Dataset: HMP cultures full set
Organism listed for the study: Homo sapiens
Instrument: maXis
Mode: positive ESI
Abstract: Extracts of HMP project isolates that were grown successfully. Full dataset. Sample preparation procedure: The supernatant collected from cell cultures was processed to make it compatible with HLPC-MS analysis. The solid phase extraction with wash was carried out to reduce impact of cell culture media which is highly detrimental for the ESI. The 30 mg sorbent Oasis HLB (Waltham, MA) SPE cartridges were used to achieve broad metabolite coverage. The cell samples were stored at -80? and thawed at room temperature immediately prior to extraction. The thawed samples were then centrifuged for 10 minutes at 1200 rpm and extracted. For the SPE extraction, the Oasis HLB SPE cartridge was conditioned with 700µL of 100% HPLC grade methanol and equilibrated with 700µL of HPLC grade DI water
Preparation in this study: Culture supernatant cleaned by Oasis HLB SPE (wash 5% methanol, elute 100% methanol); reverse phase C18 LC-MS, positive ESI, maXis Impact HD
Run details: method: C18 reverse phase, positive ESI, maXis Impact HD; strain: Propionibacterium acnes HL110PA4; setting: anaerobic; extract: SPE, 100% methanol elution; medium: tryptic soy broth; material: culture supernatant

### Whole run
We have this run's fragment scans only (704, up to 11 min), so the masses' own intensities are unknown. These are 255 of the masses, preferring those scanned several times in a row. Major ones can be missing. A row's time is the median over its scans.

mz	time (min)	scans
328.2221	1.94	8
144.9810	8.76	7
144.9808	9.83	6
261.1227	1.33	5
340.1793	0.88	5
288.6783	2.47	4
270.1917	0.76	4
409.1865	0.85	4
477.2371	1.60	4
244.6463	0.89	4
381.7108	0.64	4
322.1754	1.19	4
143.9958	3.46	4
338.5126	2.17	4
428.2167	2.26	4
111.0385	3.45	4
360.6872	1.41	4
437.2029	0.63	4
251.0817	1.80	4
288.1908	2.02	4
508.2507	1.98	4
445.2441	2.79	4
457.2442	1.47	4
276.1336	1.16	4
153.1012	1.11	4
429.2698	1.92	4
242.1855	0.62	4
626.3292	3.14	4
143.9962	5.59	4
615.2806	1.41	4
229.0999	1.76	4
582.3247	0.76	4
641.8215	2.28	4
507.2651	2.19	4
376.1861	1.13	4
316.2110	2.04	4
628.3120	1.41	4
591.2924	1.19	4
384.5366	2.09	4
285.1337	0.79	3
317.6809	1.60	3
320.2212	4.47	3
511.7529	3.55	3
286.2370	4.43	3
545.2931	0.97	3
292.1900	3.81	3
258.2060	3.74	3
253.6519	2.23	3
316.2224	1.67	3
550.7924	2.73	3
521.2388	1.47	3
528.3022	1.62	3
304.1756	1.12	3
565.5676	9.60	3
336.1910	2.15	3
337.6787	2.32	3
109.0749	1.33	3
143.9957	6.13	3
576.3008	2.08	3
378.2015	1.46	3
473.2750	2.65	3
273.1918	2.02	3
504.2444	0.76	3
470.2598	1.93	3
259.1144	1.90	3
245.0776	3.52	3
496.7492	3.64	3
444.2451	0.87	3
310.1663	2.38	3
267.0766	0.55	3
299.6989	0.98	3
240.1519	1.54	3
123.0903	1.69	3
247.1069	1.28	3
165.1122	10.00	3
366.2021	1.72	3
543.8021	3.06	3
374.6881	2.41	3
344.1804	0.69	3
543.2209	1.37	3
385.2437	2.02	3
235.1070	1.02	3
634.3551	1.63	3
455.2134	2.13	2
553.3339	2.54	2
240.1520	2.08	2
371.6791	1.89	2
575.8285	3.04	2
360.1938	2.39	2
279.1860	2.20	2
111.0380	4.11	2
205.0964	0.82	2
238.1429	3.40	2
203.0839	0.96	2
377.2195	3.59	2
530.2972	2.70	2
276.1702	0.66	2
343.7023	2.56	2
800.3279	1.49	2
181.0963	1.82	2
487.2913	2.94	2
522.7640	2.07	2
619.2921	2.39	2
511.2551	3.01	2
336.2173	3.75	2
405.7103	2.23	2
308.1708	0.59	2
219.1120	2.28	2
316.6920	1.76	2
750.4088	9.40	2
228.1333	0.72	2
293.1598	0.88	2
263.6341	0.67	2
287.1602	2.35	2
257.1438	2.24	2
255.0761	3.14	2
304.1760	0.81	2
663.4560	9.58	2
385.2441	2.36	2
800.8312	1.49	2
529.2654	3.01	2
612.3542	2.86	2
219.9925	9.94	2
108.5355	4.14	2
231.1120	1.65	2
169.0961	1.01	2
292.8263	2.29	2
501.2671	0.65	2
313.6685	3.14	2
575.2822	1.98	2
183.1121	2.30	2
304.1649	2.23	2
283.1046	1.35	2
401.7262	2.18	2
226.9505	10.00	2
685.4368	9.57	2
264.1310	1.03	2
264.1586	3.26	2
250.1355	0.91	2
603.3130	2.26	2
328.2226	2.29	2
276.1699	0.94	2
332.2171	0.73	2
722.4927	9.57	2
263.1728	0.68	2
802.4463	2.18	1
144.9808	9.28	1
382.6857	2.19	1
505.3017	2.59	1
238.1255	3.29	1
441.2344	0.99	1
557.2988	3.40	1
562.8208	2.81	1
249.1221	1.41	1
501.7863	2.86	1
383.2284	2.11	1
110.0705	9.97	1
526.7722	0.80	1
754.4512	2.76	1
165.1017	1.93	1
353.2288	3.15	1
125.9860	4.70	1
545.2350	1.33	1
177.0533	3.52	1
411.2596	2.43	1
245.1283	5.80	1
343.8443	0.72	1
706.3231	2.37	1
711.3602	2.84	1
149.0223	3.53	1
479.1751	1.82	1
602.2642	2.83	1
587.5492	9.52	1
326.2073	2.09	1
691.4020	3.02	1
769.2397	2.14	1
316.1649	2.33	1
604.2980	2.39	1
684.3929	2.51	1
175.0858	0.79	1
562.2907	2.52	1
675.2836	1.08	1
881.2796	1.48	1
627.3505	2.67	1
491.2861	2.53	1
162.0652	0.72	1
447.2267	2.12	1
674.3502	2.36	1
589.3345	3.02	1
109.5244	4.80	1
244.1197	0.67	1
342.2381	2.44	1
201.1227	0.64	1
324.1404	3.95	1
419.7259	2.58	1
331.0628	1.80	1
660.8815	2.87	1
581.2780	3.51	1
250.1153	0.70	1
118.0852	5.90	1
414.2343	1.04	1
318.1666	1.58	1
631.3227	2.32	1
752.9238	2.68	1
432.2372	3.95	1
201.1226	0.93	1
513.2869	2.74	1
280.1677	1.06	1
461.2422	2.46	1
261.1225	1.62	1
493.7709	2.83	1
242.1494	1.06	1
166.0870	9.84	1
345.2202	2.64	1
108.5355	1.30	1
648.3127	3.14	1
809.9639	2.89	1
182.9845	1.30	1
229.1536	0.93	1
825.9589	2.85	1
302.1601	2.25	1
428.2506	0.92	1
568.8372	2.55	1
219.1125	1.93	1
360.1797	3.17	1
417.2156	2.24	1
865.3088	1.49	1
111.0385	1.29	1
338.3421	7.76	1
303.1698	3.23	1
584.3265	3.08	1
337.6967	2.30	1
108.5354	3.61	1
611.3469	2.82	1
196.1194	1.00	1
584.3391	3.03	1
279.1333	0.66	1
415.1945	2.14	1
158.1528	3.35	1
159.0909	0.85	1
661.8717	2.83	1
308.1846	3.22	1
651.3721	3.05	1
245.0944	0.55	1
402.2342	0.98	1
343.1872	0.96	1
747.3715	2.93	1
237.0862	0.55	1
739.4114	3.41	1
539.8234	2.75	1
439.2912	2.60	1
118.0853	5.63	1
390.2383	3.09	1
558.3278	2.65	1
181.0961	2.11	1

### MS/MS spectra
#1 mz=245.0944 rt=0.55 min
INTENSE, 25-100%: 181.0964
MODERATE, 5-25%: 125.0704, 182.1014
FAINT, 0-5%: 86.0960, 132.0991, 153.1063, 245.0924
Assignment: Tentatively Cyclo(L-Pro-OMet), C[S+]([O-])CCC1NC(=O)C2CCCN2C1=O or a related isomer (C10H16N2O3S, [M+H]+).
Fragment ions:
m/z 125.0704 C6H9N2O+
m/z 181.0964 C9H13N2O2+
m/z 245.0924 precursor

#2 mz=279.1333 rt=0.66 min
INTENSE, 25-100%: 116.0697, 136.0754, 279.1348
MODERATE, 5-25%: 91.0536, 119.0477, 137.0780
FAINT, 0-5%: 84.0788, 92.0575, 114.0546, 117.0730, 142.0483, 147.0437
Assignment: Neutral formula C14H18N2O4 ([M+H]+); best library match tyrosyl-proline, SMILES NC(Cc1ccc(O)cc1)C(=O)N1CCCC1C(=O)O. (Organic acids and derivatives > Carboxylic acids and derivatives).
Fragment ions:
m/z 91.0536 C7H7+ benzyl/tropylium
m/z 114.0546 C5H8NO2+ (piece *N1CCCC1C(=O)O)
m/z 116.0697 C5H10NO2+ (piece *N1CCCC1C(=O)O)
m/z 119.0477 C8H7O+
m/z 136.0754 C8H10NO+ tyrosine immonium
m/z 147.0437 C9H7O2+
m/z 279.1348 precursor

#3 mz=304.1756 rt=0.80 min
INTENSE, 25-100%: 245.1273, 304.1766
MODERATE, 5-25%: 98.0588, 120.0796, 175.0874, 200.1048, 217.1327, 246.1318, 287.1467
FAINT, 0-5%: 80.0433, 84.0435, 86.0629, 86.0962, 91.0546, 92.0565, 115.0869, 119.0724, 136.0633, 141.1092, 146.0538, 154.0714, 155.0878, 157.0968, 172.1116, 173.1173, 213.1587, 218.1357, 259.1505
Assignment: Likely N=C(N)NCCCC1NC(=O)C(Cc2ccccc2)NC1=O or a close isomer (C15H21N5O2, [M+H]+). Likely class: Carboxylic acids and derivatives.
Fragment ions:
m/z 86.0962 C5H12N+
m/z 91.0546 C7H7+
m/z 98.0588 C5H8NO+
m/z 115.0869 C5H11N2O+
m/z 120.0796 C8H10N+
m/z 154.0714 C5H8N5O+
m/z 172.1116 C12H14N+
m/z 175.0874 C10H11N2O+
m/z 217.1327 C13H17N2O+
m/z 245.1273 C14H17N2O2+
m/z 304.1766 precursor

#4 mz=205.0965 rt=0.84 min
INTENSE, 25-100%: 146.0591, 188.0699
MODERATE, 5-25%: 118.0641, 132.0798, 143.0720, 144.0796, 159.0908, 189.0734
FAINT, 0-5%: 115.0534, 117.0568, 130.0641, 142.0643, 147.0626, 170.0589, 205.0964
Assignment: C11H12N2O2, seen as [M+H]+. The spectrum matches Tryptophan, NC(Cc1c[nH]c2ccccc12)C(=O)O (MSI level 2). The isomer O=C(O)CNCc1c[nH]c2ccccc12 fits about as well. Belongs to Organoheterocyclic compounds > Indoles and derivatives.
Fragment ions:
m/z 115.0534 C9H7+
m/z 118.0641 C8H8N+
m/z 130.0641 C9H8N+
m/z 132.0798 C9H10N+
m/z 142.0643 C10H8N+
m/z 144.0796 C10H10N+
m/z 146.0591 C9H8NO+
m/z 159.0908 C10H11N2+
m/z 170.0589 C11H8NO+
m/z 188.0699 C11H10NO2+
m/z 205.0964 precursor

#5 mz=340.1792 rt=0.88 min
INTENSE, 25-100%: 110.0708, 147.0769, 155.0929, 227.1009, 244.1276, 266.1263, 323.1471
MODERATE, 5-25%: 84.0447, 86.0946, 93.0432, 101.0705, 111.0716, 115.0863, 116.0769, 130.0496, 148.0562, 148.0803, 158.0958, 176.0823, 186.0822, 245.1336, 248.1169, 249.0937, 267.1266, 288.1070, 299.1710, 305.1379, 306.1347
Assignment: Likely Alogliptin, Cn1c(=O)cc(N2CCCC(N)C2)n(Cc2ccccc2C#N)c1=O or a close isomer (C18H21N5O2, [M+H]+). A better scan would help confirm this.
Chance of each structure for C18H21N5O2 [M+H]+:
Alogliptin, Cn1c(=O)cc(N2CCCC(N)C2)n(Cc2ccccc2C#N)c1=O, p=0.38
something else, p=0.62
Fragment ions:
m/z 84.0447 C4H6NO+
m/z 93.0432 C5H5N2+
m/z 101.0705 C4H9N2O+
m/z 110.0708 C5H8N3+
m/z 115.0863 C5H11N2O+
m/z 155.0929 C6H11N4O+
m/z 158.0958 C11H12N+
m/z 176.0823 C9H10N3O+
m/z 248.1169 C16H14N3+
m/z 266.1263 C16H16N3O+
m/z 305.1379 C18H17N4O+
m/z 306.1347 C17H16N5O+
m/z 323.1471 C18H19N4O2+

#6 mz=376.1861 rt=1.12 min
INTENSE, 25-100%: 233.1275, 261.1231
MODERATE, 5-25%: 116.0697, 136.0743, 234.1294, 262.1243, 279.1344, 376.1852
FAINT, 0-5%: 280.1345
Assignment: Likely Pro-Tyr-Pro, O=C(NC(Cc1ccc(O)cc1)C(=O)N1CCCC1C(=O)O)C1CCCN1 or a close isomer (C19H25N3O5, [M+H]+).
Fragment ions:
m/z 116.0697 C5H10NO2+
m/z 136.0743 C8H10NO+
m/z 233.1275 C13H17N2O2+
m/z 261.1231 C14H17N2O3+
m/z 279.1344 C14H19N2O4+
m/z 376.1852 precursor

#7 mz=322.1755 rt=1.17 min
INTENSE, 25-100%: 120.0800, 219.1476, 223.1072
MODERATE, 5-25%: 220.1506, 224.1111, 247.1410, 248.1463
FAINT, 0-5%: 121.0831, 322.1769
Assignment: Likely Val-Phe-Gly, CC(C)C(N)C(=O)NC(Cc1ccccc1)C(=O)NCC(=O)O or a close isomer (C16H23N3O4, [M+H]+).
Fragment ions:
m/z 120.0800 C8H10N+
m/z 219.1476 C13H19N2O+
m/z 223.1072 C11H15N2O3+
m/z 322.1769 precursor

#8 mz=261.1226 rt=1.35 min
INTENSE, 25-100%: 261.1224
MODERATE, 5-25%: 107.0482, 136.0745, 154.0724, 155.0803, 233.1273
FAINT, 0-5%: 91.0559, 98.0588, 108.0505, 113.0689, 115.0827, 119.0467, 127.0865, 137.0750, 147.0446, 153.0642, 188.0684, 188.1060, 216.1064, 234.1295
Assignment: C14H16N2O3, seen as [M+H]+. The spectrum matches cyclo(tyrosyl-prolyl), O=C1C(Cc2ccc(O)cc2)N=C(O)C2CCCN12 (MSI level 2). Compound class: Organic acids and derivatives > Carboxylic acids and derivatives.
Fragment ions:
m/z 98.0588 C5H8NO+
m/z 107.0482 C7H7O+ hydroxybenzyl
m/z 127.0865 C6H11N2O+
m/z 136.0745 C8H10NO+ tyrosine immonium
m/z 147.0446 C9H7O2+
m/z 153.0642 C7H9N2O2+ (piece *C1N=C(O)C2CCCN2C1=O)
m/z 154.0724 C7H10N2O2+•
m/z 155.0803 C7H11N2O2+ (piece *C1N=C(O)C2CCCN2C1=O)
m/z 188.1060 C12H14NO+
m/z 233.1273 C13H17N2O2+
m/z 261.1224 precursor

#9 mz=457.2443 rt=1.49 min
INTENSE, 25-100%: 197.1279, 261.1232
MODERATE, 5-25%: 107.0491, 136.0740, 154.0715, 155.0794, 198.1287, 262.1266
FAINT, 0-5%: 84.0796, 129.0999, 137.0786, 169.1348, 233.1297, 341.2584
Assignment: Tentatively Mabetailiamide, CC(C)C1NC(=O)C2CCCN2C(=O)C(Cc2ccc(O)cc2)NC(=O)C2CCCN2C1=O or a related isomer (C24H32N4O5, [M+H]+). Likely class: Carboxylic acids and derivatives.
Fragment ions:
m/z 107.0491 C7H7O+
m/z 136.0740 C6H8N4+•
m/z 154.0715 C4H12NO5+
m/z 197.1279 C10H17N2O2+
m/z 261.1232 C14H17N2O3+

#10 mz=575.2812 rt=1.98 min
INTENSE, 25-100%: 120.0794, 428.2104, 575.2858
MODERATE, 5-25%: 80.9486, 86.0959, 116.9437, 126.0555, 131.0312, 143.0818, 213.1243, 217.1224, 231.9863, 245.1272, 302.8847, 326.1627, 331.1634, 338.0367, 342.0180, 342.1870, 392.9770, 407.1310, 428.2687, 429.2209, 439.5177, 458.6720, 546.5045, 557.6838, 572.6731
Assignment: Tentatively NC(=O)CCC(NC(=O)C1CCCN1C(=O)C1CCCN1C(=O)C(N)Cc1ccccc1)C(=O)NC(CO)C(=O)O or a related isomer (C27H38N6O8, [M+H]+). Likely class: Polypeptides. A better scan would help confirm this.
Fragment ions:
m/z 86.0959 C5H12N+
m/z 120.0794 C8H10N+
m/z 126.0555 C6H8NO2+
m/z 143.0818 C6H11N2O2+
m/z 213.1243 C10H17N2O3+
m/z 217.1224 C14H17O2+
m/z 245.1272 C14H17N2O2+
m/z 331.1634 C18H23N2O4+
m/z 338.0367 C11H8N5O8+
m/z 342.1870 C12H28N3O8+
m/z 407.1310 C16H19N6O7+
m/z 428.2104 C18H30N5O7+
m/z 575.2858 precursor

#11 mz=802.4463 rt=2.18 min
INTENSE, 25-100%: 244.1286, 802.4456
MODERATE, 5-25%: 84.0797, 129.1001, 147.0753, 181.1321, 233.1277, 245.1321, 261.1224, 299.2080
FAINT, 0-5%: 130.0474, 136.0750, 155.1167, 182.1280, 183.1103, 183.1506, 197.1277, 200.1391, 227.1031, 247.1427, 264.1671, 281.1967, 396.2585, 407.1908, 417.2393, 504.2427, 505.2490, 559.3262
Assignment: Tentatively CC(NC(=O)C(N)CCCCN)C(=O)NC(C(=O)N1CCCC1C(=O)NC(Cc1ccc(O)cc1)C(=O)N1CCCC1C(=O)NC(CCC(N)=O)C(=O)O)C(C)C or a related isomer (C38H59N9O10, [M+H]+).
Fragment ions:
m/z 84.0797 C5H10N+
m/z 136.0750 C8H10NO+
m/z 147.0753 C5H11N2O3+
m/z 155.1167 C8H15N2O+
m/z 181.1321 C10H17N2O+
m/z 182.1280 C9H16N3O+
m/z 197.1277 C10H17N2O2+
m/z 200.1391 C9H18N3O2+
m/z 233.1277 C13H17N2O2+
m/z 247.1427 C14H19N2O2+
m/z 261.1224 C14H17N2O3+
m/z 299.2080 C14H27N4O3+
m/z 802.4456 precursor

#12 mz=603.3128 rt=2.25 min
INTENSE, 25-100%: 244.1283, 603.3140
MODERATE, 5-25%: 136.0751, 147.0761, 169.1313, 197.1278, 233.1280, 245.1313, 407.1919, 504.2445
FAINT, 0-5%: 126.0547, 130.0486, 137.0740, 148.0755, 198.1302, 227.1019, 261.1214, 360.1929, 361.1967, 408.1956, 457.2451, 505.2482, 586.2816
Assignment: Likely CC(C)C(N)C(=O)N1CCCC1C(=O)NC(Cc1ccc(O)cc1)C(=O)N1CCCC1C(=O)NC(CCC(N)=O)C(=O)O or a close isomer (C29H42N6O8, [M+H]+).
Fragment ions:
m/z 130.0486 C5H8NO3+
m/z 136.0751 C8H10NO+
m/z 147.0761 C5H11N2O3+
m/z 197.1278 C10H17N2O2+
m/z 233.1280 C13H17N2O2+
m/z 244.1283 C10H18N3O4+
m/z 261.1214 C14H17N2O3+
m/z 407.1919 C19H27N4O6+
m/z 504.2445 C24H34N5O7+
m/z 603.3140 precursor

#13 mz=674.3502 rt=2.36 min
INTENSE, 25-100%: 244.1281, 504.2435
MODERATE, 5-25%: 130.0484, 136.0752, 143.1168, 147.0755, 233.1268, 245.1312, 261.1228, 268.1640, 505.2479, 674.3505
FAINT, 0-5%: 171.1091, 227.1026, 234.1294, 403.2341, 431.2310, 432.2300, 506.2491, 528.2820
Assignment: Tentatively CC(N)C(=O)NC(C(=O)N1CCCC1C(=O)NC(Cc1ccc(O)cc1)C(=O)N1CCCC1C(=O)NC(CCC(N)=O)C(=O)O)C(C)C or a related isomer (C32H47N7O9, [M+H]+).
Fragment ions:
m/z 136.0752 C8H10NO+
m/z 143.1168 C7H15N2O+
m/z 147.0755 C5H11N2O3+
m/z 233.1268 C13H17N2O2+
m/z 261.1228 C14H17N2O3+
m/z 268.1640 C13H22N3O3+
m/z 674.3505 precursor

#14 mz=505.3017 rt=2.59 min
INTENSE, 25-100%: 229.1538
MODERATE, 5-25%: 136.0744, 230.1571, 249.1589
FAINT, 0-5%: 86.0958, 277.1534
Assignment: Tentatively CCC(C)C(NC(=O)C1CCCN1C(=O)C(NC(=O)C(N)Cc1ccc(O)cc1)C(C)CC)C(=O)O or a related isomer (C26H40N4O6, [M+H]+). Likely class: Polypeptides.
Chance of each structure for C26H40N4O6 [M+H]+:
CCC(C)C(NC(=O)C1CCCN1C(=O)C(NC(=O)C(N)Cc1ccc(O)cc1)C(C)CC)C(=O)O, p=0.38
CCC(C)C(NC(=O)C1CCCN1C(=O)C(CC(C)C)NC(=O)C(N)Cc1ccc(O)cc1)C(=O)O (in silico), p=0.03
CCC(C)C(NC(=O)C(N)Cc1ccc(O)cc1)C(=O)N1CCCC1C(=O)NC(CC(C)C)C(=O)O (in silico), p=0.03
something else, p=0.56
Fragment ions:
m/z 86.0958 C5H12N+
m/z 136.0744 C8H10NO+
m/z 229.1538 C11H21N2O3+
m/z 249.1589 C14H21N2O2+

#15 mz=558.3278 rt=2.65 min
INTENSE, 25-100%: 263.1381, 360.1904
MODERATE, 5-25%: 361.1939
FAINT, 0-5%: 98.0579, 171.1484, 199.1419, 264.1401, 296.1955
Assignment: Likely CC(C)C(N)C(=O)NC(C(=O)N1CCCC1C(=O)N1CCCC1C(=O)NC(Cc1ccccc1)C(=O)O)C(C)C or a close isomer (C29H43N5O6, [M+H]+). Likely class: Polypeptides.
Fragment ions:
m/z 171.1484 C9H19N2O+
m/z 263.1381 C14H19N2O3+
m/z 360.1904 C19H26N3O4+

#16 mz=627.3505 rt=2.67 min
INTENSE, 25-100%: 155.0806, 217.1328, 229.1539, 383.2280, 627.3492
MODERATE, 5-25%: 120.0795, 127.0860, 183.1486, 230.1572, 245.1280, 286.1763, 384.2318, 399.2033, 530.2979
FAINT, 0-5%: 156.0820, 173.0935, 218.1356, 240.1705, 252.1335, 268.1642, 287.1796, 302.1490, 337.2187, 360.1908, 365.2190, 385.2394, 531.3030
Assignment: Likely Isoleucine, L-prolyl-phenylalanyl-prolylglycyl-prolyl-, CCC(C)C(NC(=O)C1CCCN1C(=O)CNC(=O)C1CCCN1C(=O)C(Cc1ccccc1)NC(=O)C1CCCN1)C(=O)O or a close isomer (C32H46N6O7, [M+H]+). Likely class: Polypeptides.
Fragment ions:
m/z 120.0795 C8H10N+
m/z 127.0860 C6H11N2O+
m/z 155.0806 C7H11N2O2+
m/z 183.1486 C10H19N2O+
m/z 217.1328 C13H17N2O+
m/z 229.1539 C11H21N2O3+
m/z 245.1280 C14H17N2O2+
m/z 286.1763 C13H24N3O4+
m/z 383.2280 C18H31N4O5+
m/z 399.2033 C21H27N4O4+
m/z 530.2979 C27H40N5O6+
m/z 627.3492 precursor

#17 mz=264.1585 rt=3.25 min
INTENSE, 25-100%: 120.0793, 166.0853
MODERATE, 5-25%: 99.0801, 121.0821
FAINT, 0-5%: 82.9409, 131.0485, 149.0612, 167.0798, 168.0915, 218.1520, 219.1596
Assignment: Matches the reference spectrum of Phe-C6:0. Formula C15H21NO3, ion [M+H]+, structure CCCCCC(=O)NC(Cc1ccccc1)C(=O)O.
Fragment ions:
m/z 99.0801 C6H11O+ (piece *C(=O)CCCCC)
m/z 120.0793 C8H10N+ phenylalanine immonium
m/z 131.0485 C9H7O+
m/z 166.0853 C9H12NO2+ (piece *NC(Cc1ccccc1)C(=O)O)
m/z 218.1520 C14H20NO+

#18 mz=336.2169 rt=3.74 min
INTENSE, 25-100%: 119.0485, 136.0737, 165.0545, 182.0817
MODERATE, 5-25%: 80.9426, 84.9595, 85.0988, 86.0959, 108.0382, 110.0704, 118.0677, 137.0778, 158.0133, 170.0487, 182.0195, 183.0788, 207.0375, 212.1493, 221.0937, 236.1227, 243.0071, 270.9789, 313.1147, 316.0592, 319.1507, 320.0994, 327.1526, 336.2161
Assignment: Likely C10:0 N-Acyl Tyrosine, CCCCCCCCCC(=O)NC(Cc1ccc(O)cc1)C(=O)O or a close isomer (C19H29NO4, [M+H]+). Likely class: Carboxylic acids and derivatives.
Chance of each structure for C19H29NO4 [M+H]+:
C10:0 N-Acyl Tyrosine, CCCCCCCCCC(=O)NC(Cc1ccc(O)cc1)C(=O)O, p=0.43
something else, p=0.57
Fragment ions:
m/z 86.0959 C5H12N+
m/z 119.0485 C8H7O+
m/z 165.0545 C9H9O3+
m/z 182.0817 C9H12NO3+
m/z 183.0788 C13H11O+
m/z 336.2161 precursor

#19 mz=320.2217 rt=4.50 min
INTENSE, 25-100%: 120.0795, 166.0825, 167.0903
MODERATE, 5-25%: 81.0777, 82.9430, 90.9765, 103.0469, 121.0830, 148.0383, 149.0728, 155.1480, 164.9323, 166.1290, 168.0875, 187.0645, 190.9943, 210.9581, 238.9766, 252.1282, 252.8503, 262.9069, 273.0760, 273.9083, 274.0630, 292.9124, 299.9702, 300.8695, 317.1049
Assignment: Likely Phe-C10:0, CCCCCCCCCC(=O)NC(Cc1ccccc1)C(=O)O or a close isomer (C19H29NO3, [M+H]+). Some main peaks are unassigned, so the spectrum may be mixed.

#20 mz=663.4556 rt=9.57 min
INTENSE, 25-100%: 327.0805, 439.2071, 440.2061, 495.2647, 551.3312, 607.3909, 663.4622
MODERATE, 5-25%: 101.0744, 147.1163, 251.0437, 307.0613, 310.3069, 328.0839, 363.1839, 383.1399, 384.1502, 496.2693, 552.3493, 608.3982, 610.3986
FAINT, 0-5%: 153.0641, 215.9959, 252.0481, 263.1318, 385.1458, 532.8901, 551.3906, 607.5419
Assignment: Likely Tris(2,4-di-tert-butylphenyl)phosphate, CC(C)(C)c1ccc(OP(=O)(Oc2ccc(C(C)(C)C)cc2C(C)(C)C)Oc2ccc(C(C)(C)C)cc2C(C)(C)C)c(C(C)(C)C)c1 (C42H63O4P, [M+H]+). Likely class: Organic phosphoric acids and derivatives.
Chance of each structure for C42H63O4P [M+H]+:
Tris(2,4-di-tert-butylphenyl)phosphate, CC(C)(C)c1ccc(OP(=O)(Oc2ccc(C(C)(C)C)cc2C(C)(C)C)Oc2ccc(C(C)(C)C)cc2C(C)(C)C)c(C(C)(C)C)c1, p=0.72
something else, p=0.28
Fragment ions:
m/z 147.1163 C11H15+
m/z 383.1399 C22H24O4P+
m/z 495.2647 C30H40O4P+
m/z 607.3909 C38H56O4P+
m/z 608.3982 C38H57O4P+•

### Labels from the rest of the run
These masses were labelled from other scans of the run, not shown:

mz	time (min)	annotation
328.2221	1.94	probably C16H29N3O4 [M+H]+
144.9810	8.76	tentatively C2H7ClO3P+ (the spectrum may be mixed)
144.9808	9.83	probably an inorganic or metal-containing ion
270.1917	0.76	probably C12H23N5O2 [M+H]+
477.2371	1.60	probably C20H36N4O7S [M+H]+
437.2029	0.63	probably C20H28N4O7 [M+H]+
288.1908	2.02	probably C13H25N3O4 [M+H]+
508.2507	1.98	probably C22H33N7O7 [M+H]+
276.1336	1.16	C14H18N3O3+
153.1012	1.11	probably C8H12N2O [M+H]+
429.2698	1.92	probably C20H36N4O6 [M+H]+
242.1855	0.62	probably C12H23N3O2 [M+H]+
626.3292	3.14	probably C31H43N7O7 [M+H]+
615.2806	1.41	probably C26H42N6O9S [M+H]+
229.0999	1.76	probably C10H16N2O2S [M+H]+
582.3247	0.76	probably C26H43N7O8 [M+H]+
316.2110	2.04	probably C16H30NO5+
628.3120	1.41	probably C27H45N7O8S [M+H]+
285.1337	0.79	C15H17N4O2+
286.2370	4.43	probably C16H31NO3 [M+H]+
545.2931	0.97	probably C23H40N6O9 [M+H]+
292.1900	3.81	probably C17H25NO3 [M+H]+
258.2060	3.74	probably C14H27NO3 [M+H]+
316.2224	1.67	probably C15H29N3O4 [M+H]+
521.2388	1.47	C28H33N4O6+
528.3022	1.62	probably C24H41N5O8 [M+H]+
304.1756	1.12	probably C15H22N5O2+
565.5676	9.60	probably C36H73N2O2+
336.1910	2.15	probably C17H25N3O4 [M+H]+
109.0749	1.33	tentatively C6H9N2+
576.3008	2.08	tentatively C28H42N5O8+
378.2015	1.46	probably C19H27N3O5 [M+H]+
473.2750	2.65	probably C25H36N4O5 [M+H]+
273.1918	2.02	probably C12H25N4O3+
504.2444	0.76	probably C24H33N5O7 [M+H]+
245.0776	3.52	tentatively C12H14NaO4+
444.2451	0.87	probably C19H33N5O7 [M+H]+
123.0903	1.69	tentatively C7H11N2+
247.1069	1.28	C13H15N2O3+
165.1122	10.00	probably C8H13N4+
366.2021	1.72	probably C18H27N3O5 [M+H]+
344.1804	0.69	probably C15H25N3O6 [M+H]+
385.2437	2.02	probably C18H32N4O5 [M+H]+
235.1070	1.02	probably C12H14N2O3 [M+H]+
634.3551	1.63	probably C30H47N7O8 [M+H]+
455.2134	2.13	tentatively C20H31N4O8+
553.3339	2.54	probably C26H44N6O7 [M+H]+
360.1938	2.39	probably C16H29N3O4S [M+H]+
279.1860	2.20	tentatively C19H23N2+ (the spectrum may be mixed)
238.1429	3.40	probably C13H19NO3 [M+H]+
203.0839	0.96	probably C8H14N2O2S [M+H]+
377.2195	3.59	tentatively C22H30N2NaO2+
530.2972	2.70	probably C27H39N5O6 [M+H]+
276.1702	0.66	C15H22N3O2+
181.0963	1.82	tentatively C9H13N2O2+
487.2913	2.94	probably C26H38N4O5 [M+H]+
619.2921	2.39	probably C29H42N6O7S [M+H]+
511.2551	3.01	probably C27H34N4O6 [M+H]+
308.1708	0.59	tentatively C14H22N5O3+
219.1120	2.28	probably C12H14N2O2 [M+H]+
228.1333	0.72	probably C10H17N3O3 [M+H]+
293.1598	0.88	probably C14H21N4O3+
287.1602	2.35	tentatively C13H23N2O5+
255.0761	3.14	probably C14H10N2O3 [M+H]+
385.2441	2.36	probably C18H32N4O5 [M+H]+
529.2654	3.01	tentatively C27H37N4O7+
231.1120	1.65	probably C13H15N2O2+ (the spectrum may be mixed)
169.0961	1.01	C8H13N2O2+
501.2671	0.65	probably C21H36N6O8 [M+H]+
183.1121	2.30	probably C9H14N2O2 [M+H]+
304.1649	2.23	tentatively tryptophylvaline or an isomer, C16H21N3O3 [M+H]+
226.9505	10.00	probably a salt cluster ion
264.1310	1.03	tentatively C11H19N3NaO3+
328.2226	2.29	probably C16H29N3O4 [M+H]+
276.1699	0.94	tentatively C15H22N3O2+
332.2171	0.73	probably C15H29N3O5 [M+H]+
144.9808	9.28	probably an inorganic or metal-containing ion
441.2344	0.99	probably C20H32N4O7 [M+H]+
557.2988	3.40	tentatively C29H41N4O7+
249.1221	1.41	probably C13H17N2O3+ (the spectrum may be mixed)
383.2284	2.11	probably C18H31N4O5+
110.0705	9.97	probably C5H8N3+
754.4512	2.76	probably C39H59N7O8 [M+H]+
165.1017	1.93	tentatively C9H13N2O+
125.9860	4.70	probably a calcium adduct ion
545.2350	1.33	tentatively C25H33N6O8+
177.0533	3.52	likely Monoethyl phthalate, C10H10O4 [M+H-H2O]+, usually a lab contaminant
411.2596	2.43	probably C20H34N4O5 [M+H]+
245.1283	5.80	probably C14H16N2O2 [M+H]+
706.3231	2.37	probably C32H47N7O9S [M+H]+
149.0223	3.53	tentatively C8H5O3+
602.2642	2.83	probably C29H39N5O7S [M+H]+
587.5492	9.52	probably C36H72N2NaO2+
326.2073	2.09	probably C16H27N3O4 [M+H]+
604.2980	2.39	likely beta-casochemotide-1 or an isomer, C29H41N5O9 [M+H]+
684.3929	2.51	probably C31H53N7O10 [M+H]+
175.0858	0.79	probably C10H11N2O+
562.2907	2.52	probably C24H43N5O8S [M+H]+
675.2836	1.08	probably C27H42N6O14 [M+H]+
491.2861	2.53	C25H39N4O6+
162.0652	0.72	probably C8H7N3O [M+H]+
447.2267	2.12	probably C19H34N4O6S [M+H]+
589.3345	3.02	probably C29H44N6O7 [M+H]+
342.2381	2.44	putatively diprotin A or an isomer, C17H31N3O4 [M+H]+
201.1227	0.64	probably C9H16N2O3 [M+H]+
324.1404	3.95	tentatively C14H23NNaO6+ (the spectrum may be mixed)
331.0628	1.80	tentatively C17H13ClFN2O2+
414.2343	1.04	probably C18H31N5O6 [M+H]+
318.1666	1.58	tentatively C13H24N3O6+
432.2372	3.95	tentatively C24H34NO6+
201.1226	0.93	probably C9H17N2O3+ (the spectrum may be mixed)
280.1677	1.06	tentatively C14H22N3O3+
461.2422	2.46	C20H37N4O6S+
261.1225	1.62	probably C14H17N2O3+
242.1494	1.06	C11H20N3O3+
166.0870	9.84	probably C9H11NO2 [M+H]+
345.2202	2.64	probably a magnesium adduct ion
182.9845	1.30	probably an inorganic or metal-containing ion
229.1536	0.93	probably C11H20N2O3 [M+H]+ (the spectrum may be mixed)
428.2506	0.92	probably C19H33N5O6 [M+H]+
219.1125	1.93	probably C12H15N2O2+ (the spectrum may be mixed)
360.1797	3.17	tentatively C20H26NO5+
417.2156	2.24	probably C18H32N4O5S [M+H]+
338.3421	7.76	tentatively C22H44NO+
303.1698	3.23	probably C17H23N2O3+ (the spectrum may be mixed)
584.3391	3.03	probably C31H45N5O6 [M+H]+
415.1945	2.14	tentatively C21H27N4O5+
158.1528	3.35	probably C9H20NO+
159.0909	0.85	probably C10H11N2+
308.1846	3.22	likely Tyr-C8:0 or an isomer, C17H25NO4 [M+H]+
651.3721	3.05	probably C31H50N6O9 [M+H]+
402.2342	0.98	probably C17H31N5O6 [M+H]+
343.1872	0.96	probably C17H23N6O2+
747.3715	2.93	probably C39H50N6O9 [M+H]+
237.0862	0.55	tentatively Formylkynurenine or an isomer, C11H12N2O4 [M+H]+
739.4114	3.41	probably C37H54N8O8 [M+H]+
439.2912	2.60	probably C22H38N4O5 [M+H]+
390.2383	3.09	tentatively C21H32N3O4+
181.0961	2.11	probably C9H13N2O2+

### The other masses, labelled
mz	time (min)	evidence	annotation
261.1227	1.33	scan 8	putatively cyclo(tyrosyl-prolyl), C14H16N2O3 [M+H]+
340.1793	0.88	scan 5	likely Alogliptin or an isomer, C18H21N5O2 [M+H]+
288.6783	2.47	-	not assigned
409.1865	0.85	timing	probably [2M+H]+ of the molecule that gives 205.0964 (putatively Tryptophan or an isomer)
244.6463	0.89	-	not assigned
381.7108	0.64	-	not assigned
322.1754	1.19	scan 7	likely Val-Phe-Gly or an isomer, C16H23N3O4 [M+H]+
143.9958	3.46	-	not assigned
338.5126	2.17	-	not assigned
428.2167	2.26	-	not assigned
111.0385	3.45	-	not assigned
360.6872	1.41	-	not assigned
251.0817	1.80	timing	probably [M+Na]+ of the molecule that gives 229.0999 (C10H16N2O2S)
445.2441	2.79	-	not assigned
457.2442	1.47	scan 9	tentatively Mabetailiamide or an isomer, C24H32N4O5 [M+H]+
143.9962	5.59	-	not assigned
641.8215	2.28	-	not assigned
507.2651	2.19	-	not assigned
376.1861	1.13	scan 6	likely Pro-Tyr-Pro or an isomer, C19H25N3O5 [M+H]+
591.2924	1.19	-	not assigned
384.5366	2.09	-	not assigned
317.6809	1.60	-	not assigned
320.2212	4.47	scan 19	likely Phe-C10:0 or an isomer, C19H29NO3 [M+H]+ (the spectrum may be mixed)
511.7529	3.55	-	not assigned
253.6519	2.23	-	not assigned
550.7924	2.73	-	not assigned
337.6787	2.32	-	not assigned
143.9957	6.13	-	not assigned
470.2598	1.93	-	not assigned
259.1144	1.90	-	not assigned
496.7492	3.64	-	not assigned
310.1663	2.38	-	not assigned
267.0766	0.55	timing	probably [M+Na]+ of the molecule that gives 245.0944 (tentatively Cyclo(L-Pro-OMet) or an isomer)
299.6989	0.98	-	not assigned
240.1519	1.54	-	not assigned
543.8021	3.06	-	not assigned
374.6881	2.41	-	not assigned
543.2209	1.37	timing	probably [2M+Na]+ of the molecule that gives 261.1227 (putatively cyclo(tyrosyl-prolyl))
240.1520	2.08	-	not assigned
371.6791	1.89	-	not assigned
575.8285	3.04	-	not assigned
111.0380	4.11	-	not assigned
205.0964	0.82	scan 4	putatively Tryptophan or an isomer, C11H12N2O2 [M+H]+
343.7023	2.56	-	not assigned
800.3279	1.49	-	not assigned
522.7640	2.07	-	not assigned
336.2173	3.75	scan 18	likely C10:0 N-Acyl Tyrosine or an isomer, C19H29NO4 [M+H]+
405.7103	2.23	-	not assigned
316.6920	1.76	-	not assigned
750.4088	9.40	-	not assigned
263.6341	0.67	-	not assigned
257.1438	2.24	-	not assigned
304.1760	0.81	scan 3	likely N=C(N)NCCCC1NC(=O)C(Cc2ccccc2)NC1=O or an isomer, C15H21N5O2 [M+H]+
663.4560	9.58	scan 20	likely Tris(2,4-di-tert-butylphenyl)phosphate, C42H63O4P [M+H]+, usually a lab contaminant
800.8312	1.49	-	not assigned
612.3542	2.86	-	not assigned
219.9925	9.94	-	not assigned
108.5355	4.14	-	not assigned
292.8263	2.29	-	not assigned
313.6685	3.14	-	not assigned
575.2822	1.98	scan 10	tentatively NC(=O)CCC(NC(=O)C1CCCN1C(=O)C1CCCN1C(=O)C(N)Cc1ccccc1)C(=O)NC(CO)C(=O)O or an isomer, C27H38N6O8 [M+H]+
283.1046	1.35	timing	probably [M+Na]+ of the molecule that gives 261.1227 (putatively cyclo(tyrosyl-prolyl))
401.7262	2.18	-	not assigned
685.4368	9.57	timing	probably [M+Na]+ of the molecule that gives 663.4560 (likely Tris(2,4-di-tert-butylphenyl)phosphate), usually a lab contaminant
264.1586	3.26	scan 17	putatively Phe-C6:0, C15H21NO3 [M+H]+
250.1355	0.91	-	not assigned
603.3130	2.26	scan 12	likely CC(C)C(N)C(=O)N1CCCC1C(=O)NC(Cc1ccc(O)cc1)C(=O)N1CCCC1C(=O)NC(CCC(N)=O)C(=O)O or an isomer, C29H42N6O8 [M+H]+
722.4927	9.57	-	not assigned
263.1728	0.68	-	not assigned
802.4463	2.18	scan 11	tentatively CC(NC(=O)C(N)CCCCN)C(=O)NC(C(=O)N1CCCC1C(=O)NC(Cc1ccc(O)cc1)C(=O)N1CCCC1C(=O)NC(CCC(N)=O)C(=O)O)C(C)C or an isomer, C38H59N9O10 [M+H]+
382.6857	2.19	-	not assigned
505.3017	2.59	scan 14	tentatively CCC(C)C(NC(=O)C1CCCN1C(=O)C(NC(=O)C(N)Cc1ccc(O)cc1)C(C)CC)C(=O)O or an isomer, C26H40N4O6 [M+H]+
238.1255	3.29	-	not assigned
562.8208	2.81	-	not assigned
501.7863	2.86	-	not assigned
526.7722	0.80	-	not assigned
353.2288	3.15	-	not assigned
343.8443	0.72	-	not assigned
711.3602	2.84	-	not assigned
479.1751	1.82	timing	probably [2M+Na]+ of the molecule that gives 229.0999 (C10H16N2O2S)
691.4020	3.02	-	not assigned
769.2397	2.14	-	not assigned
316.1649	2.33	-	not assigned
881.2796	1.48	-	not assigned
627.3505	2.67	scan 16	likely Isoleucine, L-prolyl-phenylalanyl-prolylglycyl-prolyl- or an isomer, C32H46N6O7 [M+H]+
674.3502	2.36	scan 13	tentatively CC(N)C(=O)NC(C(=O)N1CCCC1C(=O)NC(Cc1ccc(O)cc1)C(=O)N1CCCC1C(=O)NC(CCC(N)=O)C(=O)O)C(C)C or an isomer, C32H47N7O9 [M+H]+
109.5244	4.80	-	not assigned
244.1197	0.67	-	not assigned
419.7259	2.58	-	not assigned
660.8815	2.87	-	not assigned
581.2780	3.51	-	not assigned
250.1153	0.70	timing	probably [M+Na]+ of the molecule that gives 228.1333 (C10H17N3O3)
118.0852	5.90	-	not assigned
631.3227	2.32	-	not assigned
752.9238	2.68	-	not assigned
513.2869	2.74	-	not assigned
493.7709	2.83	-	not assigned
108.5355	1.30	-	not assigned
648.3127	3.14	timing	probably [M+Na]+ of the molecule that gives 626.3292 (C31H43N7O7)
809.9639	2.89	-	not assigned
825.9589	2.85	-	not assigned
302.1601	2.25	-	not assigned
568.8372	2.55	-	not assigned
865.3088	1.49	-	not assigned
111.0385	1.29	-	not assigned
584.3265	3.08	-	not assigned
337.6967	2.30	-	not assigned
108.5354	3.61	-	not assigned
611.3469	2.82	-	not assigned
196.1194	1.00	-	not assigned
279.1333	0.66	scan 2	putatively tyrosyl-proline, C14H18N2O4 [M+H]+
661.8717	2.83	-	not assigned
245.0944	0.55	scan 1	tentatively Cyclo(L-Pro-OMet) or an isomer, C10H16N2O3S [M+H]+
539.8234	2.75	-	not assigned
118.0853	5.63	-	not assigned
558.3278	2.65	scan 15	likely CC(C)C(N)C(=O)NC(C(=O)N1CCCC1C(=O)N1CCCC1C(=O)NC(Cc1ccccc1)C(=O)O)C(C)C or an isomer, C29H43N5O6 [M+H]+

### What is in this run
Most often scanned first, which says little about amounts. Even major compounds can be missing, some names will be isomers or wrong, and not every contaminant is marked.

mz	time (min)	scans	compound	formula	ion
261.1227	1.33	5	putatively cyclo(tyrosyl-prolyl)	C14H16N2O3	[M+H]+
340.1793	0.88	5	likely Alogliptin or an isomer	C18H21N5O2	[M+H]+
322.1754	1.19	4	likely Val-Phe-Gly or an isomer	C16H23N3O4	[M+H]+
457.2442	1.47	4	tentatively Mabetailiamide or an isomer	C24H32N4O5	[M+H]+
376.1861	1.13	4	likely Pro-Tyr-Pro or an isomer	C19H25N3O5	[M+H]+
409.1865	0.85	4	putatively Tryptophan or an isomer	C11H12N2O2	probably [2M+H]+
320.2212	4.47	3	likely Phe-C10:0 or an isomer (the spectrum may be mixed)	C19H29NO3	[M+H]+
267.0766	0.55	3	tentatively Cyclo(L-Pro-OMet) or an isomer	C10H16N2O3S	probably [M+Na]+
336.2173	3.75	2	likely C10:0 N-Acyl Tyrosine or an isomer	C19H29NO4	[M+H]+
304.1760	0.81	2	likely N=C(N)NCCCC1NC(=O)C(Cc2ccccc2)NC1=O or an isomer	C15H21N5O2	[M+H]+
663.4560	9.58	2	likely Tris(2,4-di-tert-butylphenyl)phosphate, usually a lab contaminant	C42H63O4P	[M+H]+
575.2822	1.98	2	tentatively NC(=O)CCC(NC(=O)C1CCCN1C(=O)C1CCCN1C(=O)C(N)Cc1ccccc1)C(=O)NC(CO)C(=O)O or an isomer	C27H38N6O8	[M+H]+
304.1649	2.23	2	tentatively tryptophylvaline or an isomer	C16H21N3O3	[M+H]+
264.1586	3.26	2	putatively Phe-C6:0	C15H21NO3	[M+H]+
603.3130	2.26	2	likely CC(C)C(N)C(=O)N1CCCC1C(=O)NC(Cc1ccc(O)cc1)C(=O)N1CCCC1C(=O)NC(CCC(N)=O)C(=O)O or an isomer	C29H42N6O8	[M+H]+
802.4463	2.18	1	tentatively CC(NC(=O)C(N)CCCCN)C(=O)NC(C(=O)N1CCCC1C(=O)NC(Cc1ccc(O)cc1)C(=O)N1CCCC1C(=O)NC(CCC(N)=O)C(=O)O)C(C)C or an isomer	C38H59N9O10	[M+H]+
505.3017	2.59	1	tentatively CCC(C)C(NC(=O)C1CCCN1C(=O)C(NC(=O)C(N)Cc1ccc(O)cc1)C(C)CC)C(=O)O or an isomer	C26H40N4O6	[M+H]+
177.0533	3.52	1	likely Monoethyl phthalate, usually a lab contaminant	C10H10O4	[M+H-H2O]+
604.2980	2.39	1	likely beta-casochemotide-1 or an isomer	C29H41N5O9	[M+H]+
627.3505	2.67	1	likely Isoleucine, L-prolyl-phenylalanyl-prolylglycyl-prolyl- or an isomer	C32H46N6O7	[M+H]+
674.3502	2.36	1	tentatively CC(N)C(=O)NC(C(=O)N1CCCC1C(=O)NC(Cc1ccc(O)cc1)C(=O)N1CCCC1C(=O)NC(CCC(N)=O)C(=O)O)C(C)C or an isomer	C32H47N7O9	[M+H]+
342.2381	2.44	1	putatively diprotin A or an isomer	C17H31N3O4	[M+H]+
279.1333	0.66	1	putatively tyrosyl-proline	C14H18N2O4	[M+H]+
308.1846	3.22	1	likely Tyr-C8:0 or an isomer	C17H25NO4	[M+H]+
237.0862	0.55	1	tentatively Formylkynurenine or an isomer	C11H12N2O4	[M+H]+
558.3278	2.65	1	likely CC(C)C(N)C(=O)NC(C(=O)N1CCCC1C(=O)N1CCCC1C(=O)NC(Cc1ccccc1)C(=O)O)C(C)C or an isomer	C29H43N5O6	[M+H]+